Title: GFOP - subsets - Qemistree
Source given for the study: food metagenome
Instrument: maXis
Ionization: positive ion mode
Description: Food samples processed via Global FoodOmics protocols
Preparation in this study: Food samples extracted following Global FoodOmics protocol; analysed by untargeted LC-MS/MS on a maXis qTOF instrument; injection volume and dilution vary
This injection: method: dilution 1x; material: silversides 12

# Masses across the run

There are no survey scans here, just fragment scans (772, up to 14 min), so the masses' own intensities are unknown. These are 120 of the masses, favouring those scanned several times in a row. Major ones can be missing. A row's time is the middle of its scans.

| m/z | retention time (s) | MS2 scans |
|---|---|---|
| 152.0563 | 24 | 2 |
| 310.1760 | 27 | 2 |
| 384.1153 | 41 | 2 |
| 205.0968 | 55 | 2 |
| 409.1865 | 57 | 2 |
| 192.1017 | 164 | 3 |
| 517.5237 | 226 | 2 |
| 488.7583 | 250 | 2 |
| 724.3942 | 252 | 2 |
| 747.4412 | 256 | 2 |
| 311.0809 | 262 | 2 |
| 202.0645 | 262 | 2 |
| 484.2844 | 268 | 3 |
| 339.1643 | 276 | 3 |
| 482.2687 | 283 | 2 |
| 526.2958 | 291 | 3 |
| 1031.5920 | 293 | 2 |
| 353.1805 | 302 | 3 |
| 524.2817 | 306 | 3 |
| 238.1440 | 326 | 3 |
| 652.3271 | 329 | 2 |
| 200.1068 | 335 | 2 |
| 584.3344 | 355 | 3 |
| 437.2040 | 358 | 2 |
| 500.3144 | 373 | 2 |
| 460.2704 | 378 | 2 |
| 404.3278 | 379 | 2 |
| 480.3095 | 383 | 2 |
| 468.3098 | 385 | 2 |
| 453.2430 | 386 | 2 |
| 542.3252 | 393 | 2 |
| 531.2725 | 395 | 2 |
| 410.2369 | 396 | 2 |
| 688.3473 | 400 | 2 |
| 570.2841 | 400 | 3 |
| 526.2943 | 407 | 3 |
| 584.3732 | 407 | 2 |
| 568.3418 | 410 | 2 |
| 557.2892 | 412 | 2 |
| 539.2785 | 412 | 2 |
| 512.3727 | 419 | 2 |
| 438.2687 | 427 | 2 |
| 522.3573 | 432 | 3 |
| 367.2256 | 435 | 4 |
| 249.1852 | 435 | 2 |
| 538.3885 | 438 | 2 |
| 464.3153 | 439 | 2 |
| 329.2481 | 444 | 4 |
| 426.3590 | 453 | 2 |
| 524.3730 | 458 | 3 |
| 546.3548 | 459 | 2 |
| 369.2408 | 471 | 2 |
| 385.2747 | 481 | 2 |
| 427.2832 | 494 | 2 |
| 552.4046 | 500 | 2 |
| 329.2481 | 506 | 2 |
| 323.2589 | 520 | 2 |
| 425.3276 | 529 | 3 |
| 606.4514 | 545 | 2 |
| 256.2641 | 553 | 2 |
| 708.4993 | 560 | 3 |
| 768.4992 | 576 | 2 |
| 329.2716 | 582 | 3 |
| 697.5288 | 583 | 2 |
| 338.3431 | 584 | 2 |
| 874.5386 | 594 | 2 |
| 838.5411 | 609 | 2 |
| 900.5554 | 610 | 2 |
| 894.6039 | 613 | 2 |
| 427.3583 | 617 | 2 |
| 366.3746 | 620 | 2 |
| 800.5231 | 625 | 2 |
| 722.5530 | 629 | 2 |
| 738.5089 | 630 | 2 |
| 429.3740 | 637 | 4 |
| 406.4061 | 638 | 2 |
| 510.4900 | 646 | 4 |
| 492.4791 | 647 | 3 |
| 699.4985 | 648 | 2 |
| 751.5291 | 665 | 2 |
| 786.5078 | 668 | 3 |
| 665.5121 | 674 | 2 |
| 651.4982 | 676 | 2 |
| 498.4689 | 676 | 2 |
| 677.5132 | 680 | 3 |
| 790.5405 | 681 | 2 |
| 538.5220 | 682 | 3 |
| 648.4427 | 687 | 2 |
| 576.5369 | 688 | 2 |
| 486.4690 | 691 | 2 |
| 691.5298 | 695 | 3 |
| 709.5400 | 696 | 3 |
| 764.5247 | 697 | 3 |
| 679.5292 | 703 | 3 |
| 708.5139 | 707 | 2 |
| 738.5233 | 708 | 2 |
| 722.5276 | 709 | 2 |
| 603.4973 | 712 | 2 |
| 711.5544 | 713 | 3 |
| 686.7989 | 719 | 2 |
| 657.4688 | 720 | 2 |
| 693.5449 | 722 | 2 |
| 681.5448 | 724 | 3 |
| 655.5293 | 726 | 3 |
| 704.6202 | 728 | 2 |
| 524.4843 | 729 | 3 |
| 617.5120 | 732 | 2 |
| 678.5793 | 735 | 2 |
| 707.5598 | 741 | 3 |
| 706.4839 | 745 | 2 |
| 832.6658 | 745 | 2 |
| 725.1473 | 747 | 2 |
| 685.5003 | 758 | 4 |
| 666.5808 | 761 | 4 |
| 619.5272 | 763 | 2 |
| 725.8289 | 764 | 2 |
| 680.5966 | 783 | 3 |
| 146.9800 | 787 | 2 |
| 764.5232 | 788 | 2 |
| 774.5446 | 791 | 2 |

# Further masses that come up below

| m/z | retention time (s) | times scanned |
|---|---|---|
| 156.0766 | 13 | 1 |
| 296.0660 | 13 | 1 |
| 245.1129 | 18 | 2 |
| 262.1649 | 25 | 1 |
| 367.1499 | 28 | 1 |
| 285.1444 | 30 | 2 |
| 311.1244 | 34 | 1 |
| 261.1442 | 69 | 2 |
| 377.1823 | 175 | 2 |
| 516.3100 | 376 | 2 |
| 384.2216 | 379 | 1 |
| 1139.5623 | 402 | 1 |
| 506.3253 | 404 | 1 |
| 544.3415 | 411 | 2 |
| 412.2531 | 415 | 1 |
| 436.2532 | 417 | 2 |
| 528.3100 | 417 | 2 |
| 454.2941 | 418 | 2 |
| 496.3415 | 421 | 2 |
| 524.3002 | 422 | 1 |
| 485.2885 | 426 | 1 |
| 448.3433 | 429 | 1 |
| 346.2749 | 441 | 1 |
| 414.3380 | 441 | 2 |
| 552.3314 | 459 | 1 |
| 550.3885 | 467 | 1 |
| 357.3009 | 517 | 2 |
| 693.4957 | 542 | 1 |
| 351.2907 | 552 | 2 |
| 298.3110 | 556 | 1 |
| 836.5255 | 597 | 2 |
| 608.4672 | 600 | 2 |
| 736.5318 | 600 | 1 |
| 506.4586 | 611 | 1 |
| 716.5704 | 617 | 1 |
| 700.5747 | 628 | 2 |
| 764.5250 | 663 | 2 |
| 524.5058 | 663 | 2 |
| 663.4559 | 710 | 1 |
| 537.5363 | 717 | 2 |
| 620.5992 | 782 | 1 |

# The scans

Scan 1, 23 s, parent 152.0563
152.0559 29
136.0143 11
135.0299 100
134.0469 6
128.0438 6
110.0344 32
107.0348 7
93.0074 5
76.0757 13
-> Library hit: guanine; C5H5N5O; [M+H]+; Nc1nc(O)c2[nH]cnc2n1. Could also be Isoguanine (Nc1nc(=O)[nH]c2nc[nH]c12). Class: Organoheterocyclic compounds / Imidazopyrimidines.
Peaks: 110.0344 = C4H4N3O+; 134.0469 = C5H4N5+; 135.0299 = C5H3N4O+; 152.0559 = C5H6N5O+ (precursor)

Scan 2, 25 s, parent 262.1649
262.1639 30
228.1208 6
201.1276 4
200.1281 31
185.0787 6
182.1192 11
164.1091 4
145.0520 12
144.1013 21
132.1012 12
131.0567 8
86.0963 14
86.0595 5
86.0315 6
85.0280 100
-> Fragments are those of a acylcarnitine. Mass fits CAR 5:0;O, C12H23NO5, as [M+H]+. The places of the oxygens and of any double bond are not determined.
Peaks: 85.0280 = C4H5O2+; 86.0595 = C4H8NO+; 86.0963 = C5H12N+; 132.1012 = C6H14NO2+; 144.1013 = C7H14NO2+; 200.1281 = C10H18NO3+; 262.1639 = C12H24NO5+ (precursor)

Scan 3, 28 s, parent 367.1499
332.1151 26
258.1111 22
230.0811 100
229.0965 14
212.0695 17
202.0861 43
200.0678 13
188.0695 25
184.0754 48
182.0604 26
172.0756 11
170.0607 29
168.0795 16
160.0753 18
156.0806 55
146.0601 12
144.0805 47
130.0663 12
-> C17H22N2O7, [M+H]+: 1-beta-D-Glucopyranosyl-L-tryptophan or an isomer (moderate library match). NC(Cc1cn(C2OC(CO)C(O)C(O)C2O)c2ccccc12)C(=O)O. (Nucleosides, nucleotides, and analogues / Nucleoside and nucleotide analogues).
Peaks: 144.0805 = C10H10N+; 146.0601 = C9H8NO+; 156.0806 = C11H10N+; 160.0753 = C10H10NO+; 168.0795 = C12H10N+; 170.0607 = C11H8NO+; 182.0604 = C12H8NO+; 184.0754 = C12H10NO+; 188.0695 = C11H10NO2+; 200.0678 = C9H12O5+•; 202.0861 = C12H12NO2+; 229.0965 = C13H13N2O2+; 230.0811 = C13H12NO3+; 258.1111 = C15H16NO3+

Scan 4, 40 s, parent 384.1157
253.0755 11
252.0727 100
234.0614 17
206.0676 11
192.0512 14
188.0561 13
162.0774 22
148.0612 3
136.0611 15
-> S-N6-succinyladenosine, C14H17N5O8, [M+H]+, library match (level 2). SMILES O=C(O)CC(Nc1ncnc2c1ncn2C1OC(CO)C(O)C1O)C(=O)O Stereochemistry is not determined. Compound class: Nucleosides, nucleotides, and analogues / Purine nucleosides.
Peaks: 162.0774 = C7H8N5+; 206.0676 = C8H8N5O2+; 252.0727 = C9H10N5O4+ (piece *n1cnc2c(NC(CC(=O)O)C(=O)O)ncnc21)

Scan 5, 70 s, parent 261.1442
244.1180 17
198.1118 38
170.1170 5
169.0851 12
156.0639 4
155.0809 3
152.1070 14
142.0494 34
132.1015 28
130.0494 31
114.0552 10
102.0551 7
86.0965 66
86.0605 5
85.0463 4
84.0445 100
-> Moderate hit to gamma-Glutamylleucine, CC(C)CC(NC(=O)CCC(N)C(=O)O)C(=O)O; C11H20N2O5 as [M+H]+. The formula is firmer than the structure. (Carboxylic acids and derivatives).
Peaks: 84.0445 = C4H6NO+; 86.0605 = C4H8NO+; 86.0965 = C5H12N+; 102.0551 = C4H8NO2+; 130.0494 = C5H8NO3+; 132.1015 = C6H14NO2+; 142.0494 = C6H8NO3+; 152.1070 = C9H14NO+; 169.0851 = C9H13O3+; 170.1170 = C9H16NO2+; 198.1118 = C10H16NO3+; 244.1180 = C11H18NO5+

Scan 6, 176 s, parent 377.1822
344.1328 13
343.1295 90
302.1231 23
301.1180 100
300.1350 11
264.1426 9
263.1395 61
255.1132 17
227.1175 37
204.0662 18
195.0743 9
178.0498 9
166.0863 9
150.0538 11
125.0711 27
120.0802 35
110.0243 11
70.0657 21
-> Tentatively Asn-Pro-Phe, NC(=O)CC(N)C(=O)N1CCCC1C(=O)NC(Cc1ccccc1)C(=O)O or a related isomer (C18H24N4O5, [M+H]+).
Peaks: 70.0657 = C4H8N+; 110.0243 = C5H4NO2+; 120.0802 = C8H10N+; 125.0711 = C6H9N2O+; 150.0538 = C8H8NO2+; 166.0863 = C9H12NO2+; 178.0498 = C9H8NO3+; 204.0662 = C11H10NO3+; 227.1175 = C14H15N2O+; 255.1132 = C15H15N2O2+; 263.1395 = C14H19N2O3+; 300.1350 = C16H18N3O3+; 301.1180 = C16H17N2O4+

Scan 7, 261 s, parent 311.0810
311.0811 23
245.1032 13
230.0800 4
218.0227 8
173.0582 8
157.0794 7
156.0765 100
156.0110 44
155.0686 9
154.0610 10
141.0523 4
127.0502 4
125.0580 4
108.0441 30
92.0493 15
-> Likely Sulfadimethoxine, COc1cc(NS(=O)(=O)c2ccc(N)cc2)nc(OC)n1 (C12H14N4O4S, [M+H]+). Class: Benzene and substituted derivatives.
Peaks: 92.0493 = C6H6N+ (piece *c1ccc(N)cc1); 108.0441 = C6H6NO+; 154.0610 = C6H8N3O2+ (piece *Nc1cc(OC)nc(OC)n1); 156.0110 = C6H6NO2S+ (piece *S(=O)(=O)c1ccc(N)cc1); 156.0765 = C6H10N3O2+ (piece *Nc1cc(OC)nc(OC)n1); 218.0227 = C6H8N3O4S+ (piece *S(=O)(=O)Nc1cc(OC)nc(OC)n1); 245.1032 = C12H13N4O2+; 311.0811 = C12H15N4O4S+ (precursor)
Possible structures for C12H14N4O4S [M+H]+ (probability): 79% Sulfadimethoxine, COc1cc(NS(=O)(=O)c2ccc(N)cc2)nc(OC)n1; 9% sulphamoprine, COc1cc(OC)nc(NS(=O)(=O)c2ccc(N)cc2)n1; 5% Sulfadoxine, COc1ncnc(NS(=O)(=O)c2ccc(N)cc2)c1OC; 7% not listed

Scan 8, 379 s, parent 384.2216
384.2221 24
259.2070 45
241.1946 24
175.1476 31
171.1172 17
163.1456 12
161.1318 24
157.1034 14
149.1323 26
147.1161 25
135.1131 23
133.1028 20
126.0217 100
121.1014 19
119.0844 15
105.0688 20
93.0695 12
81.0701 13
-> Tentatively the lipid FA 18:4 amide of taurine (C20H33NO4S, [M+H]+).
Peaks: 81.0701 = C6H9+; 93.0695 = C7H9+; 105.0688 = C8H9+; 119.0844 = C9H11+; 121.1014 = C9H13+; 126.0217 = C2H8NO3S+; 147.1161 = C11H15+; 149.1323 = C11H17+; 157.1034 = C9H17S+; 161.1318 = C12H17+; 171.1172 = C13H15+; 175.1476 = C13H19+; 241.1946 = C18H25+; 384.2221 = C20H34NO4S+ (precursor)

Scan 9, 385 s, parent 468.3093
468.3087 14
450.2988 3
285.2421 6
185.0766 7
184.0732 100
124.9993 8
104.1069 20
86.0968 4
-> [M+H]+ of LPC 14:0, C22H46NO7P (rule-based lipid annotation).
Peaks: 86.0968 = C5H12N+; 104.1069 = C5H14NO+; 124.9993 = C2H6O4P+; 184.0732 = C5H15NO4P+; 285.2421 = C17H33O3+; 468.3087 = C22H47NO7P+ (precursor)

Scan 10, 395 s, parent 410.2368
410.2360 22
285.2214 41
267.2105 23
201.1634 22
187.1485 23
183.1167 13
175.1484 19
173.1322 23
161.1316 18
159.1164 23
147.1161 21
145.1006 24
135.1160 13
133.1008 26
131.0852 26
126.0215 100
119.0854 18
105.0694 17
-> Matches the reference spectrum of FA 20:5 amide of taurine: C22H35NO4S, ion [M+H]+. Double-bond position and branching are not determined. Belongs to N-acyl amide.
Peaks: 105.0694 = C8H9+; 119.0854 = C9H11+; 126.0215 = C2H8NO3S+; 131.0852 = C10H11+; 133.1008 = C10H13+; 135.1160 = C10H15+; 145.1006 = C11H13+; 147.1161 = C11H15+; 159.1164 = C12H15+; 161.1316 = C12H17+; 173.1322 = C13H17+; 175.1484 = C13H19+; 183.1167 = C14H15+; 187.1485 = C14H19+; 201.1634 = C15H21+; 267.2105 = C20H27+; 285.2214 = C20H29O+; 410.2360 = C22H36NO4S+ (precursor)

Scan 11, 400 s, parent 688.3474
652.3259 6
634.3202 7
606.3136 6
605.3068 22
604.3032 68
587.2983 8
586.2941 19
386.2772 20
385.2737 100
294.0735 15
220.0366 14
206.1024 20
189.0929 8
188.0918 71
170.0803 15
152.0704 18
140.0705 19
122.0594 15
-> Tentatively CCC=CCC=CCC=CCC=CCC=CCC=CCCC(=O)OC(CO)COP(=O)(O)OCCNCC1(O)OCC(O)C(O)C1O or a related isomer (C33H54NO12P, [M+H]+).
Peaks: 122.0594 = C7H8NO+; 140.0705 = C7H10NO2+; 152.0704 = C8H10NO2+; 170.0803 = C8H12NO3+; 188.0918 = C8H14NO4+; 206.1024 = C8H16NO5+; 220.0366 = C7H11NO5P+; 294.0735 = C10H17NO7P+; 385.2737 = C25H37O3+; 604.3032 = C32H47NO8P+; 652.3259 = C33H51NO10P+
Possible structures for C33H54NO12P [M+H]+ (probability): 37% CCC=CCC=CCC=CCC=CCC=CCC=CCCC(=O)OC(CO)COP(=O)(O)OCCNCC1(O)OCC(O)C(O)C1O; 33% CCC=CCC=CCC=CCC=CCC=CCC=CCCC(=O)OCC(O)COP(=O)(O)OCCNCC1(O)OCC(O)C(O)C1O; 30% not listed

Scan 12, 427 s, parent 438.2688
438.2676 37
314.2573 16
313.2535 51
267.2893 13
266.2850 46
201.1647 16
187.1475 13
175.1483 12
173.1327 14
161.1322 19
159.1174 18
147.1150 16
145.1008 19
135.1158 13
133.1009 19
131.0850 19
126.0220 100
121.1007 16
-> Tentatively the lipid FA 22:5 amide of taurine (C24H39NO4S, [M+H]+).
Peaks: 121.1007 = C9H13+; 126.0220 = C2H8NO3S+; 131.0850 = C10H11+; 133.1009 = C10H13+; 135.1158 = C10H15+; 145.1008 = C11H13+; 159.1174 = C12H15+; 161.1322 = C12H17+; 173.1327 = C13H17+; 175.1483 = C13H19+; 187.1475 = C14H19+; 201.1647 = C15H21+; 266.2850 = C18H36N+; 438.2676 = C24H40NO4S+ (precursor)

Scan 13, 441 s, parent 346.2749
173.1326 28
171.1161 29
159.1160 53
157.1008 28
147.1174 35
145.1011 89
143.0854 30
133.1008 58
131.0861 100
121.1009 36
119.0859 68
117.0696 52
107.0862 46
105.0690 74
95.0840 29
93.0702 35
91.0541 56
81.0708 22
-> Tentatively the lipid NAE 20:5 (C22H35NO2, [M+H]+).
Peaks: 81.0708 = C6H9+; 91.0541 = C7H7+; 93.0702 = C7H9+; 105.0690 = C8H9+; 107.0862 = C8H11+; 117.0696 = C9H9+; 119.0859 = C9H11+; 121.1009 = C9H13+; 131.0861 = C10H11+; 133.1008 = C10H13+; 143.0854 = C11H11+; 145.1011 = C11H13+; 147.1174 = C11H15+; 157.1008 = C12H13+; 159.1160 = C12H15+; 171.1161 = C13H15+; 173.1326 = C13H17+

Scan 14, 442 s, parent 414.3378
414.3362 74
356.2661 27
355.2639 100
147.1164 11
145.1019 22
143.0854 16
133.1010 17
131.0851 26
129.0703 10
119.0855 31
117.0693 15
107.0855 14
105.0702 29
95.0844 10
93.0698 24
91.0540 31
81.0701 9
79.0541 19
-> Likely the lipid FA 22:6 ester of choline (C27H44NO2, [M]+).
Peaks: 79.0541 = C6H7+; 81.0701 = C6H9+; 91.0540 = C7H7+; 93.0698 = C7H9+; 95.0844 = C7H11+; 105.0702 = C8H9+; 107.0855 = C8H11+; 117.0693 = C9H9+; 119.0855 = C9H11+; 129.0703 = C10H9+; 131.0851 = C10H11+; 133.1010 = C10H13+; 143.0854 = C11H11+; 145.1019 = C11H13+; 147.1164 = C11H15+; 355.2639 = C24H35O2+; 414.3362 = C27H44NO2+ (precursor)

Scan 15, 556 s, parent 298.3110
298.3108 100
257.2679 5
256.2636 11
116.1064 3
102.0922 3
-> Tentatively N-ethylheptadecanamide, CCCCCCCCCCCCCCCCC(=O)NCC or a related isomer (C19H39NO, [M+H]+). Class: Fatty Acyls.
Peaks: 102.0922 = C5H12NO+; 116.1064 = C6H14NO+; 256.2636 = C16H34NO+; 298.3108 = C19H40NO+ (precursor)

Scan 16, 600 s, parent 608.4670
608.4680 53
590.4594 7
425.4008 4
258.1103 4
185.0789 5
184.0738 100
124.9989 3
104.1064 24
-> Fragments are those of a lysophosphatidylcholine. Mass fits LPC 24:0, C32H66NO7P, as [M+H]+.
Peaks: 104.1064 = C5H14NO+; 184.0738 = C5H15NO4P+; 258.1103 = C8H21NO6P+; 608.4680 = C32H67NO7P+ (precursor)

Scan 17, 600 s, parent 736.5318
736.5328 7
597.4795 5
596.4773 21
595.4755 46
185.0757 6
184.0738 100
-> ether phosphatidylcholine; PC O-34:6; C42H74NO7P; [M+H]+.
Peaks: 184.0738 = C5H15NO4P+; 595.4755 = C39H63O4+; 736.5328 = C42H75NO7P+ (precursor)

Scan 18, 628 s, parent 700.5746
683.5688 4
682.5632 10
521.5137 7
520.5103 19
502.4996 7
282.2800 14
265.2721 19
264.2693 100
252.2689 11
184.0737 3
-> Level 3: HexCer 18:1;O2/16:0 | C40H77NO8 | [M+H]+.
Peaks: 252.2689 = C17H34N+; 264.2693 = C18H34N+; 282.2800 = C18H36NO+; 502.4996 = C34H64NO+; 520.5103 = C34H66NO2+; 682.5632 = C40H76NO7+

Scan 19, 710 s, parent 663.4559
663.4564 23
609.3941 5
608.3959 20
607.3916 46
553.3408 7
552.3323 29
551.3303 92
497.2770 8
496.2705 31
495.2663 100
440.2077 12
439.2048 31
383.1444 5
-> [M+H]+ of Tris(2,4-di-tert-butylphenyl)phosphate (C42H63O4P); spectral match. CC(C)(C)c1ccc(OP(=O)(Oc2ccc(C(C)(C)C)cc2C(C)(C)C)Oc2ccc(C(C)(C)C)cc2C(C)(C)C)c(C(C)(C)C)c1. Compound class: Organic phosphoric acids and derivatives.
Peaks: 439.2048 = C26H32O4P+; 495.2663 = C30H40O4P+; 551.3303 = C34H48O4P+; 553.3408 = C34H50O4P+; 607.3916 = C38H56O4P+; 663.4564 = C42H64O4P+ (precursor)

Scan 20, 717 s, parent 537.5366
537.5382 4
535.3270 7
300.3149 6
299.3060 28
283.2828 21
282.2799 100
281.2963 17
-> Tentatively N-[2-(hexadecanoylamino)ethyl]hexadecanamide, CCCCCCCCCCCCCCCC(=O)NCCNC(=O)CCCCCCCCCCCCCCC or a related isomer (C34H68N2O2, [M+H]+). Class: Fatty Acyls.
Peaks: 281.2963 = C18H37N2+; 282.2799 = C18H36NO+; 299.3060 = C18H39N2O+; 537.5382 = C34H69N2O2+ (precursor)

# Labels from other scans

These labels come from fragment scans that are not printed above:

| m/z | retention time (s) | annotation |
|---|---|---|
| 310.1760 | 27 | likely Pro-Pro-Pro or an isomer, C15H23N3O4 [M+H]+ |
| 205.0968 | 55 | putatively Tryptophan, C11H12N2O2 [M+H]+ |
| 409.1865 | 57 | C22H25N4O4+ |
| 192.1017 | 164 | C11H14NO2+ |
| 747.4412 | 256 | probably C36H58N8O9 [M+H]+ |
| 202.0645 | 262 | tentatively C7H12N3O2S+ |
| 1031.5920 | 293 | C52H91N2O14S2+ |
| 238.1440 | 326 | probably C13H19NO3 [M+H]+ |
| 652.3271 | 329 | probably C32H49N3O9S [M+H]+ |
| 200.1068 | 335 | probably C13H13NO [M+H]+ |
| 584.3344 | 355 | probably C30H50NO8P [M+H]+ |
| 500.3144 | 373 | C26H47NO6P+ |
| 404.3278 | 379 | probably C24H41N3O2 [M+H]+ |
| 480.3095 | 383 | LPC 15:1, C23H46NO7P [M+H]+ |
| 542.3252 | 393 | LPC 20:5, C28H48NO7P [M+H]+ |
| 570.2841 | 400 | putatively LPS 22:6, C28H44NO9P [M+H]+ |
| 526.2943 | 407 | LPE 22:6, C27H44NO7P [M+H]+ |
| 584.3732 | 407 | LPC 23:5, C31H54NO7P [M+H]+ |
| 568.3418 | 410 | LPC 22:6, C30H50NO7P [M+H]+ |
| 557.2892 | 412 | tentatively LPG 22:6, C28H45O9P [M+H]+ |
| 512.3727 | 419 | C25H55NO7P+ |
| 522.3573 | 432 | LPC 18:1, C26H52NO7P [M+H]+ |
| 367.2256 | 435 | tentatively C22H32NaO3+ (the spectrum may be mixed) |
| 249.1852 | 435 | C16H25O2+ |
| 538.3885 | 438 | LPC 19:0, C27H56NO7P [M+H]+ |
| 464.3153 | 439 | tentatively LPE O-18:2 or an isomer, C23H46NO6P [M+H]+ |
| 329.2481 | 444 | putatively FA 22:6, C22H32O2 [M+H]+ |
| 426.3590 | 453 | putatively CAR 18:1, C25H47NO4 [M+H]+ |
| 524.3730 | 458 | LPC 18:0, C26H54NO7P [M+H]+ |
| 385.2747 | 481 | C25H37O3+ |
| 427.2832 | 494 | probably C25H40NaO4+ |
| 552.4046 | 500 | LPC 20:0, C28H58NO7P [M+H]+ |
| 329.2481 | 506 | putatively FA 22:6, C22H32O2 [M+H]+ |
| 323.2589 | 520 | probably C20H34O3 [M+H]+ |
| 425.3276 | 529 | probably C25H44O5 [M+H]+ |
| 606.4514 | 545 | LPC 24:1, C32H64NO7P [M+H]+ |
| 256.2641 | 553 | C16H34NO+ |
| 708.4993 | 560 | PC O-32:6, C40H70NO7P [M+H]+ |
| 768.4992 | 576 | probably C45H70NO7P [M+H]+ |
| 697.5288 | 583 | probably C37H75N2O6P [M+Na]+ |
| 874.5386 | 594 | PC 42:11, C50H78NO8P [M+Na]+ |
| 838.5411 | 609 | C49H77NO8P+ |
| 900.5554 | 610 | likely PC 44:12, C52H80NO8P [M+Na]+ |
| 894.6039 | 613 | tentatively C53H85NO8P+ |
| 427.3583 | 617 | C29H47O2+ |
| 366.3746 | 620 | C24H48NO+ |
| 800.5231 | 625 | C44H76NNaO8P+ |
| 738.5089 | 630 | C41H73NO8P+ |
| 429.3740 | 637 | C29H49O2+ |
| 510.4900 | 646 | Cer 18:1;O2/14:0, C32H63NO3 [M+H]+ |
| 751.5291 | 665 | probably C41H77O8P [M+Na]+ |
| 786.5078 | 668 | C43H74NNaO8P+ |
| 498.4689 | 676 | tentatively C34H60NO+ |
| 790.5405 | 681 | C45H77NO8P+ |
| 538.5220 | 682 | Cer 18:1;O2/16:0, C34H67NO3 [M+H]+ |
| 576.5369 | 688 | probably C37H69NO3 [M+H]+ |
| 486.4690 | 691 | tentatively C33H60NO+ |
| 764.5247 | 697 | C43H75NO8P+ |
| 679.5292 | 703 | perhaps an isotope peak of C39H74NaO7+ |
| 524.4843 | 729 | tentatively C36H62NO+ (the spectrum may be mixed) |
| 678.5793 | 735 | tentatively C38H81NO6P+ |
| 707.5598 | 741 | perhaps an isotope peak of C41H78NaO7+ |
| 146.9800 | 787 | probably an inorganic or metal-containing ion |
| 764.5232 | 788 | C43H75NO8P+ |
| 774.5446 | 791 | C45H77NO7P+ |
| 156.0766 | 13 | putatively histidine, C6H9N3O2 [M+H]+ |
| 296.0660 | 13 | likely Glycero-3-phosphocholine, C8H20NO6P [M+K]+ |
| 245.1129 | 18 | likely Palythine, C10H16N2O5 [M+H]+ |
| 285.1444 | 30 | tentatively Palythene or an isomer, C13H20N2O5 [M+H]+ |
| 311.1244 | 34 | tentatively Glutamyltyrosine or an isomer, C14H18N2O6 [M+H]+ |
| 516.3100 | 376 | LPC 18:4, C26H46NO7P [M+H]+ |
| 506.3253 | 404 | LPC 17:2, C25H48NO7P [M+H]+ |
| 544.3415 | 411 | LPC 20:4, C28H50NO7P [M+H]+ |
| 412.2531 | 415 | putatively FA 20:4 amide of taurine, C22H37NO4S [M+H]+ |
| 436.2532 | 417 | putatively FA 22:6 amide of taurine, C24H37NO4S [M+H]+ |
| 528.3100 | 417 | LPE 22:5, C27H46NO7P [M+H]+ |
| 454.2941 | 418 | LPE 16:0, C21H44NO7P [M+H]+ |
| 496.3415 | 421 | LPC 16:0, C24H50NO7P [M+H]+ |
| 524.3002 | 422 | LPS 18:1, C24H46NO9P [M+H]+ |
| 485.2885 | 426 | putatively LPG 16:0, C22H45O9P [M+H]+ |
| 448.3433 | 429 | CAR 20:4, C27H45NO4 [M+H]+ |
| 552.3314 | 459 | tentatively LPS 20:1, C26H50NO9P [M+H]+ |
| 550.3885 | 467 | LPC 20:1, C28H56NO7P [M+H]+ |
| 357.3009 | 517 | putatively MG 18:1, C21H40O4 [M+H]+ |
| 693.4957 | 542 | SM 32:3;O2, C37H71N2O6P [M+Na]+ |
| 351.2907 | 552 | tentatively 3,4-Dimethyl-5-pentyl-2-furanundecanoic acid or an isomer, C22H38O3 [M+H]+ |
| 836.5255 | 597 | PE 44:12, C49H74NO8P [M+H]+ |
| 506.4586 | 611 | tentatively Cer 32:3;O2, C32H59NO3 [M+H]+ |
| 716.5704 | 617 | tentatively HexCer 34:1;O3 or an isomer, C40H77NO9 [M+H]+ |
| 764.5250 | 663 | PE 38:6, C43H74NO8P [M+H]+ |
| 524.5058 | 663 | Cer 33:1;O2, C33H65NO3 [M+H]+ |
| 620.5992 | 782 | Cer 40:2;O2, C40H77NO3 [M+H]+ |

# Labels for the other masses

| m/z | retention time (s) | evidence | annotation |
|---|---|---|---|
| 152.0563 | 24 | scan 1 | putatively guanine or an isomer, C5H5N5O [M+H]+ |
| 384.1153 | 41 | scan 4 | putatively S-N6-succinyladenosine, C14H17N5O8 [M+H]+ |
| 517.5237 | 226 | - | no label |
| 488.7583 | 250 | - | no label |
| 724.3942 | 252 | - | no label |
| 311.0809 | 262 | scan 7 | likely Sulfadimethoxine, C12H14N4O4S [M+H]+, often an added standard |
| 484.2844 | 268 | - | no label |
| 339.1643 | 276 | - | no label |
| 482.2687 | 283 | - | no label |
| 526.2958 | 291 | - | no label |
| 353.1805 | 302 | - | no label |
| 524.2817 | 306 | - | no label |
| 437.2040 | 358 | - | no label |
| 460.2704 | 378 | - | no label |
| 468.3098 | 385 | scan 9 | LPC 14:0, C22H46NO7P [M+H]+ |
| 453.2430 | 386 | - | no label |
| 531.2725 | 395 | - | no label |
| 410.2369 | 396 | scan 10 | putatively FA 20:5 amide of taurine, C22H35NO4S [M+H]+ |
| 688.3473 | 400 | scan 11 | tentatively CCC=CCC=CCC=CCC=CCC=CCC=CCCC(=O)OC(CO)COP(=O)(O)OCCNCC1(O)OCC(O)C(O)C1O or an isomer, C33H54NO12P [M+H]+ |
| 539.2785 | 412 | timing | probably [M+H-H2O]+ of the molecule that gives 557.2892 (tentatively LPG 22:6) |
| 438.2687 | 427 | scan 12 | tentatively FA 22:5 amide of taurine, C24H39NO4S [M+H]+ |
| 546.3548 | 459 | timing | probably [M+Na]+ of the molecule that gives 524.3730 (LPC 18:0) |
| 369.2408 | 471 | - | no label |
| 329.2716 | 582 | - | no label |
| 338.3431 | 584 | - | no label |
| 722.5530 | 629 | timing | probably [M+Na]+ of the molecule that gives 700.5747 (HexCer 18:1;O2/16:0) |
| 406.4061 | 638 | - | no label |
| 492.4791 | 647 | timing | probably [M+H-H2O]+ of the molecule that gives 510.4900 (Cer 18:1;O2/14:0) |
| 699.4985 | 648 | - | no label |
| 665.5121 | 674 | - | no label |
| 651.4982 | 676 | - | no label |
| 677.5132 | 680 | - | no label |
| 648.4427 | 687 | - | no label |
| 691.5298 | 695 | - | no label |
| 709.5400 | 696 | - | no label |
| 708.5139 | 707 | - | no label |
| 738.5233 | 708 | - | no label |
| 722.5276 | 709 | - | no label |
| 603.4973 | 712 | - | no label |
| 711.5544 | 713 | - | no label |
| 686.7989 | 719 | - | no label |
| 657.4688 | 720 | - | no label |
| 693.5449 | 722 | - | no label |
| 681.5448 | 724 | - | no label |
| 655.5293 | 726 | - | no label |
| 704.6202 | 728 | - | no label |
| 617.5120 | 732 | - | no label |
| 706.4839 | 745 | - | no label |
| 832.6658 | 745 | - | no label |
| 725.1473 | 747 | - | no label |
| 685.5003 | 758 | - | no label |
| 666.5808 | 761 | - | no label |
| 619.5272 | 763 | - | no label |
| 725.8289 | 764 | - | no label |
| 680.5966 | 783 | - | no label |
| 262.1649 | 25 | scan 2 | CAR 5:0;O, C12H23NO5 [M+H]+ |
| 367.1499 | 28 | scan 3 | tentatively 1-beta-D-Glucopyranosyl-L-tryptophan or an isomer, C17H22N2O7 [M+H]+ |
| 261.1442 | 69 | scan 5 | tentatively gamma-Glutamylleucine or an isomer, C11H20N2O5 [M+H]+ |
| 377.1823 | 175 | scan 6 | tentatively Asn-Pro-Phe or an isomer, C18H24N4O5 [M+H]+ |
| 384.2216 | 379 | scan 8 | tentatively FA 18:4 amide of taurine, C20H33NO4S [M+H]+ |
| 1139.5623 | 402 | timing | probably [2M+H]+ of the molecule that gives 570.2841 (putatively LPS 22:6) |
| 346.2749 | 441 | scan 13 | tentatively NAE 20:5, C22H35NO2 [M+H]+ |
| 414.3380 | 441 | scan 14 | likely FA 22:6 ester of choline, C27H44NO2 [M]+ |
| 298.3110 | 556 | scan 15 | tentatively N-ethylheptadecanamide or an isomer, C19H39NO [M+H]+, usually a lab contaminant |
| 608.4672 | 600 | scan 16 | LPC 24:0, C32H66NO7P [M+H]+ |
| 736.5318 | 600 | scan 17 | PC O-34:6, C42H74NO7P [M+H]+ |
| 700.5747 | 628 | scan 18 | HexCer 18:1;O2/16:0, C40H77NO8 [M+H]+ |
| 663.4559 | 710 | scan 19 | putatively Tris(2,4-di-tert-butylphenyl)phosphate, C42H63O4P [M+H]+, usually a lab contaminant |
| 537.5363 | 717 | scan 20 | tentatively N-[2-(hexadecanoylamino)ethyl]hexadecanamide or an isomer, C34H68N2O2 [M+H]+, usually a lab contaminant |

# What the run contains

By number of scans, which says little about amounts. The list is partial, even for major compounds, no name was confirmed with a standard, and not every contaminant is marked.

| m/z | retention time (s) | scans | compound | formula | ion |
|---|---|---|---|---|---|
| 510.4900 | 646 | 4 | Cer 18:1;O2/14:0 | C32H63NO3 | [M+H]+ |
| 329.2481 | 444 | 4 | putatively FA 22:6 | C22H32O2 | [M+H]+ |
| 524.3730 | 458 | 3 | LPC 18:0 | C26H54NO7P | [M+H]+ |
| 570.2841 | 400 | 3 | putatively LPS 22:6 | C28H44NO9P | [M+H]+ |
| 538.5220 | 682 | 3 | Cer 18:1;O2/16:0 | C34H67NO3 | [M+H]+ |
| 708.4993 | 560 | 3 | PC O-32:6 | C40H70NO7P | [M+H]+ |
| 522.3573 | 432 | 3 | LPC 18:1 | C26H52NO7P | [M+H]+ |
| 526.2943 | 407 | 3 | LPE 22:6 | C27H44NO7P | [M+H]+ |
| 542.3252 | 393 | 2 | LPC 20:5 | C28H48NO7P | [M+H]+ |
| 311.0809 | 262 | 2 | likely Sulfadimethoxine, often an added standard | C12H14N4O4S | [M+H]+ |
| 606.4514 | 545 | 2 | LPC 24:1 | C32H64NO7P | [M+H]+ |
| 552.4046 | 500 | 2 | LPC 20:0 | C28H58NO7P | [M+H]+ |
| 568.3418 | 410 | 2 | LPC 22:6 | C30H50NO7P | [M+H]+ |
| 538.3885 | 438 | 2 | LPC 19:0 | C27H56NO7P | [M+H]+ |
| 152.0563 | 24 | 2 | putatively guanine or an isomer | C5H5N5O | [M+H]+ |
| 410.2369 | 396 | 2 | putatively FA 20:5 amide of taurine | C22H35NO4S | [M+H]+ |
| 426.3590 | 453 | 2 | putatively CAR 18:1 | C25H47NO4 | [M+H]+ |
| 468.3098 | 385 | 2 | LPC 14:0 | C22H46NO7P | [M+H]+ |
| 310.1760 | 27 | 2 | likely Pro-Pro-Pro or an isomer | C15H23N3O4 | [M+H]+ |
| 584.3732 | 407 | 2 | LPC 23:5 | C31H54NO7P | [M+H]+ |
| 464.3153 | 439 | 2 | tentatively LPE O-18:2 or an isomer | C23H46NO6P | [M+H]+ |
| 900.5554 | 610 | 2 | likely PC 44:12 | C52H80NO8P | [M+Na]+ |
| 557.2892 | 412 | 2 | tentatively LPG 22:6 | C28H45O9P | [M+H]+ |
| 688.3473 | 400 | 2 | tentatively CCC=CCC=CCC=CCC=CCC=CCC=CCCC(=O)OC(CO)COP(=O)(O)OCCNCC1(O)OCC(O)C(O)C1O or an isomer | C33H54NO12P | [M+H]+ |
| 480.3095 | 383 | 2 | LPC 15:1 | C23H46NO7P | [M+H]+ |
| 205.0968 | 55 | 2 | putatively Tryptophan | C11H12N2O2 | [M+H]+ |
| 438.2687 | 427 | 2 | tentatively FA 22:5 amide of taurine | C24H39NO4S | [M+H]+ |
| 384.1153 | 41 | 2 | putatively S-N6-succinyladenosine | C14H17N5O8 | [M+H]+ |
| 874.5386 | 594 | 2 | PC 42:11 | C50H78NO8P | [M+Na]+ |
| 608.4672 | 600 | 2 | LPC 24:0 | C32H66NO7P | [M+H]+ |
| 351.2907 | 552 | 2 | tentatively 3,4-Dimethyl-5-pentyl-2-furanundecanoic acid or an isomer | C22H38O3 | [M+H]+ |
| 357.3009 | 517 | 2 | putatively MG 18:1 | C21H40O4 | [M+H]+ |
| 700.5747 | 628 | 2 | HexCer 18:1;O2/16:0 | C40H77NO8 | [M+H]+ |
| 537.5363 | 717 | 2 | tentatively N-[2-(hexadecanoylamino)ethyl]hexadecanamide or an isomer, usually a lab contaminant | C34H68N2O2 | [M+H]+ |
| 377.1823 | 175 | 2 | tentatively Asn-Pro-Phe or an isomer | C18H24N4O5 | [M+H]+ |
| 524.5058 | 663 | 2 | Cer 33:1;O2 | C33H65NO3 | [M+H]+ |
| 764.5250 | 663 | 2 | PE 38:6 | C43H74NO8P | [M+H]+ |
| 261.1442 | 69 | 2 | tentatively gamma-Glutamylleucine or an isomer | C11H20N2O5 | [M+H]+ |
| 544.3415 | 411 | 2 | LPC 20:4 | C28H50NO7P | [M+H]+ |
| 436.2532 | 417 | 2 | putatively FA 22:6 amide of taurine | C24H37NO4S | [M+H]+ |
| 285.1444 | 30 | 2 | tentatively Palythene or an isomer | C13H20N2O5 | [M+H]+ |
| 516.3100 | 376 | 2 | LPC 18:4 | C26H46NO7P | [M+H]+ |
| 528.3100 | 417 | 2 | LPE 22:5 | C27H46NO7P | [M+H]+ |
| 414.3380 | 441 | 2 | likely FA 22:6 ester of choline | C27H44NO2 | [M]+ |
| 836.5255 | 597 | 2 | PE 44:12 | C49H74NO8P | [M+H]+ |
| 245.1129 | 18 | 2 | likely Palythine | C10H16N2O5 | [M+H]+ |
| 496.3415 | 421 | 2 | LPC 16:0 | C24H50NO7P | [M+H]+ |
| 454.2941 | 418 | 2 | LPE 16:0 | C21H44NO7P | [M+H]+ |
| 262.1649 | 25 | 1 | CAR 5:0;O | C12H23NO5 | [M+H]+ |
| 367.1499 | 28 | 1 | tentatively 1-beta-D-Glucopyranosyl-L-tryptophan or an isomer | C17H22N2O7 | [M+H]+ |
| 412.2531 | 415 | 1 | putatively FA 20:4 amide of taurine | C22H37NO4S | [M+H]+ |
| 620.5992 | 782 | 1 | Cer 40:2;O2 | C40H77NO3 | [M+H]+ |
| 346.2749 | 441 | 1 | tentatively NAE 20:5 | C22H35NO2 | [M+H]+ |
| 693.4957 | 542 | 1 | SM 32:3;O2 | C37H71N2O6P | [M+Na]+ |
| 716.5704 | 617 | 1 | tentatively HexCer 34:1;O3 or an isomer | C40H77NO9 | [M+H]+ |
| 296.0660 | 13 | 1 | likely Glycero-3-phosphocholine | C8H20NO6P | [M+K]+ |
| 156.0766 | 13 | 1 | putatively histidine | C6H9N3O2 | [M+H]+ |
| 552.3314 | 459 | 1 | tentatively LPS 20:1 | C26H50NO9P | [M+H]+ |
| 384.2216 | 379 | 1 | tentatively FA 18:4 amide of taurine | C20H33NO4S | [M+H]+ |
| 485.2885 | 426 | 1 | putatively LPG 16:0 | C22H45O9P | [M+H]+ |
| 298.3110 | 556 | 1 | tentatively N-ethylheptadecanamide or an isomer, usually a lab contaminant | C19H39NO | [M+H]+ |
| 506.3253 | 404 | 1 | LPC 17:2 | C25H48NO7P | [M+H]+ |
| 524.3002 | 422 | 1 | LPS 18:1 | C24H46NO9P | [M+H]+ |
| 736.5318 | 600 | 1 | PC O-34:6 | C42H74NO7P | [M+H]+ |
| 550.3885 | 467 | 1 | LPC 20:1 | C28H56NO7P | [M+H]+ |
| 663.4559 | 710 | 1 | putatively Tris(2,4-di-tert-butylphenyl)phosphate, usually a lab contaminant | C42H63O4P | [M+H]+ |
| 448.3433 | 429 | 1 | CAR 20:4 | C27H45NO4 | [M+H]+ |
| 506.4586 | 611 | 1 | tentatively Cer 32:3;O2 | C32H59NO3 | [M+H]+ |
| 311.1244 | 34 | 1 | tentatively Glutamyltyrosine or an isomer | C14H18N2O6 | [M+H]+ |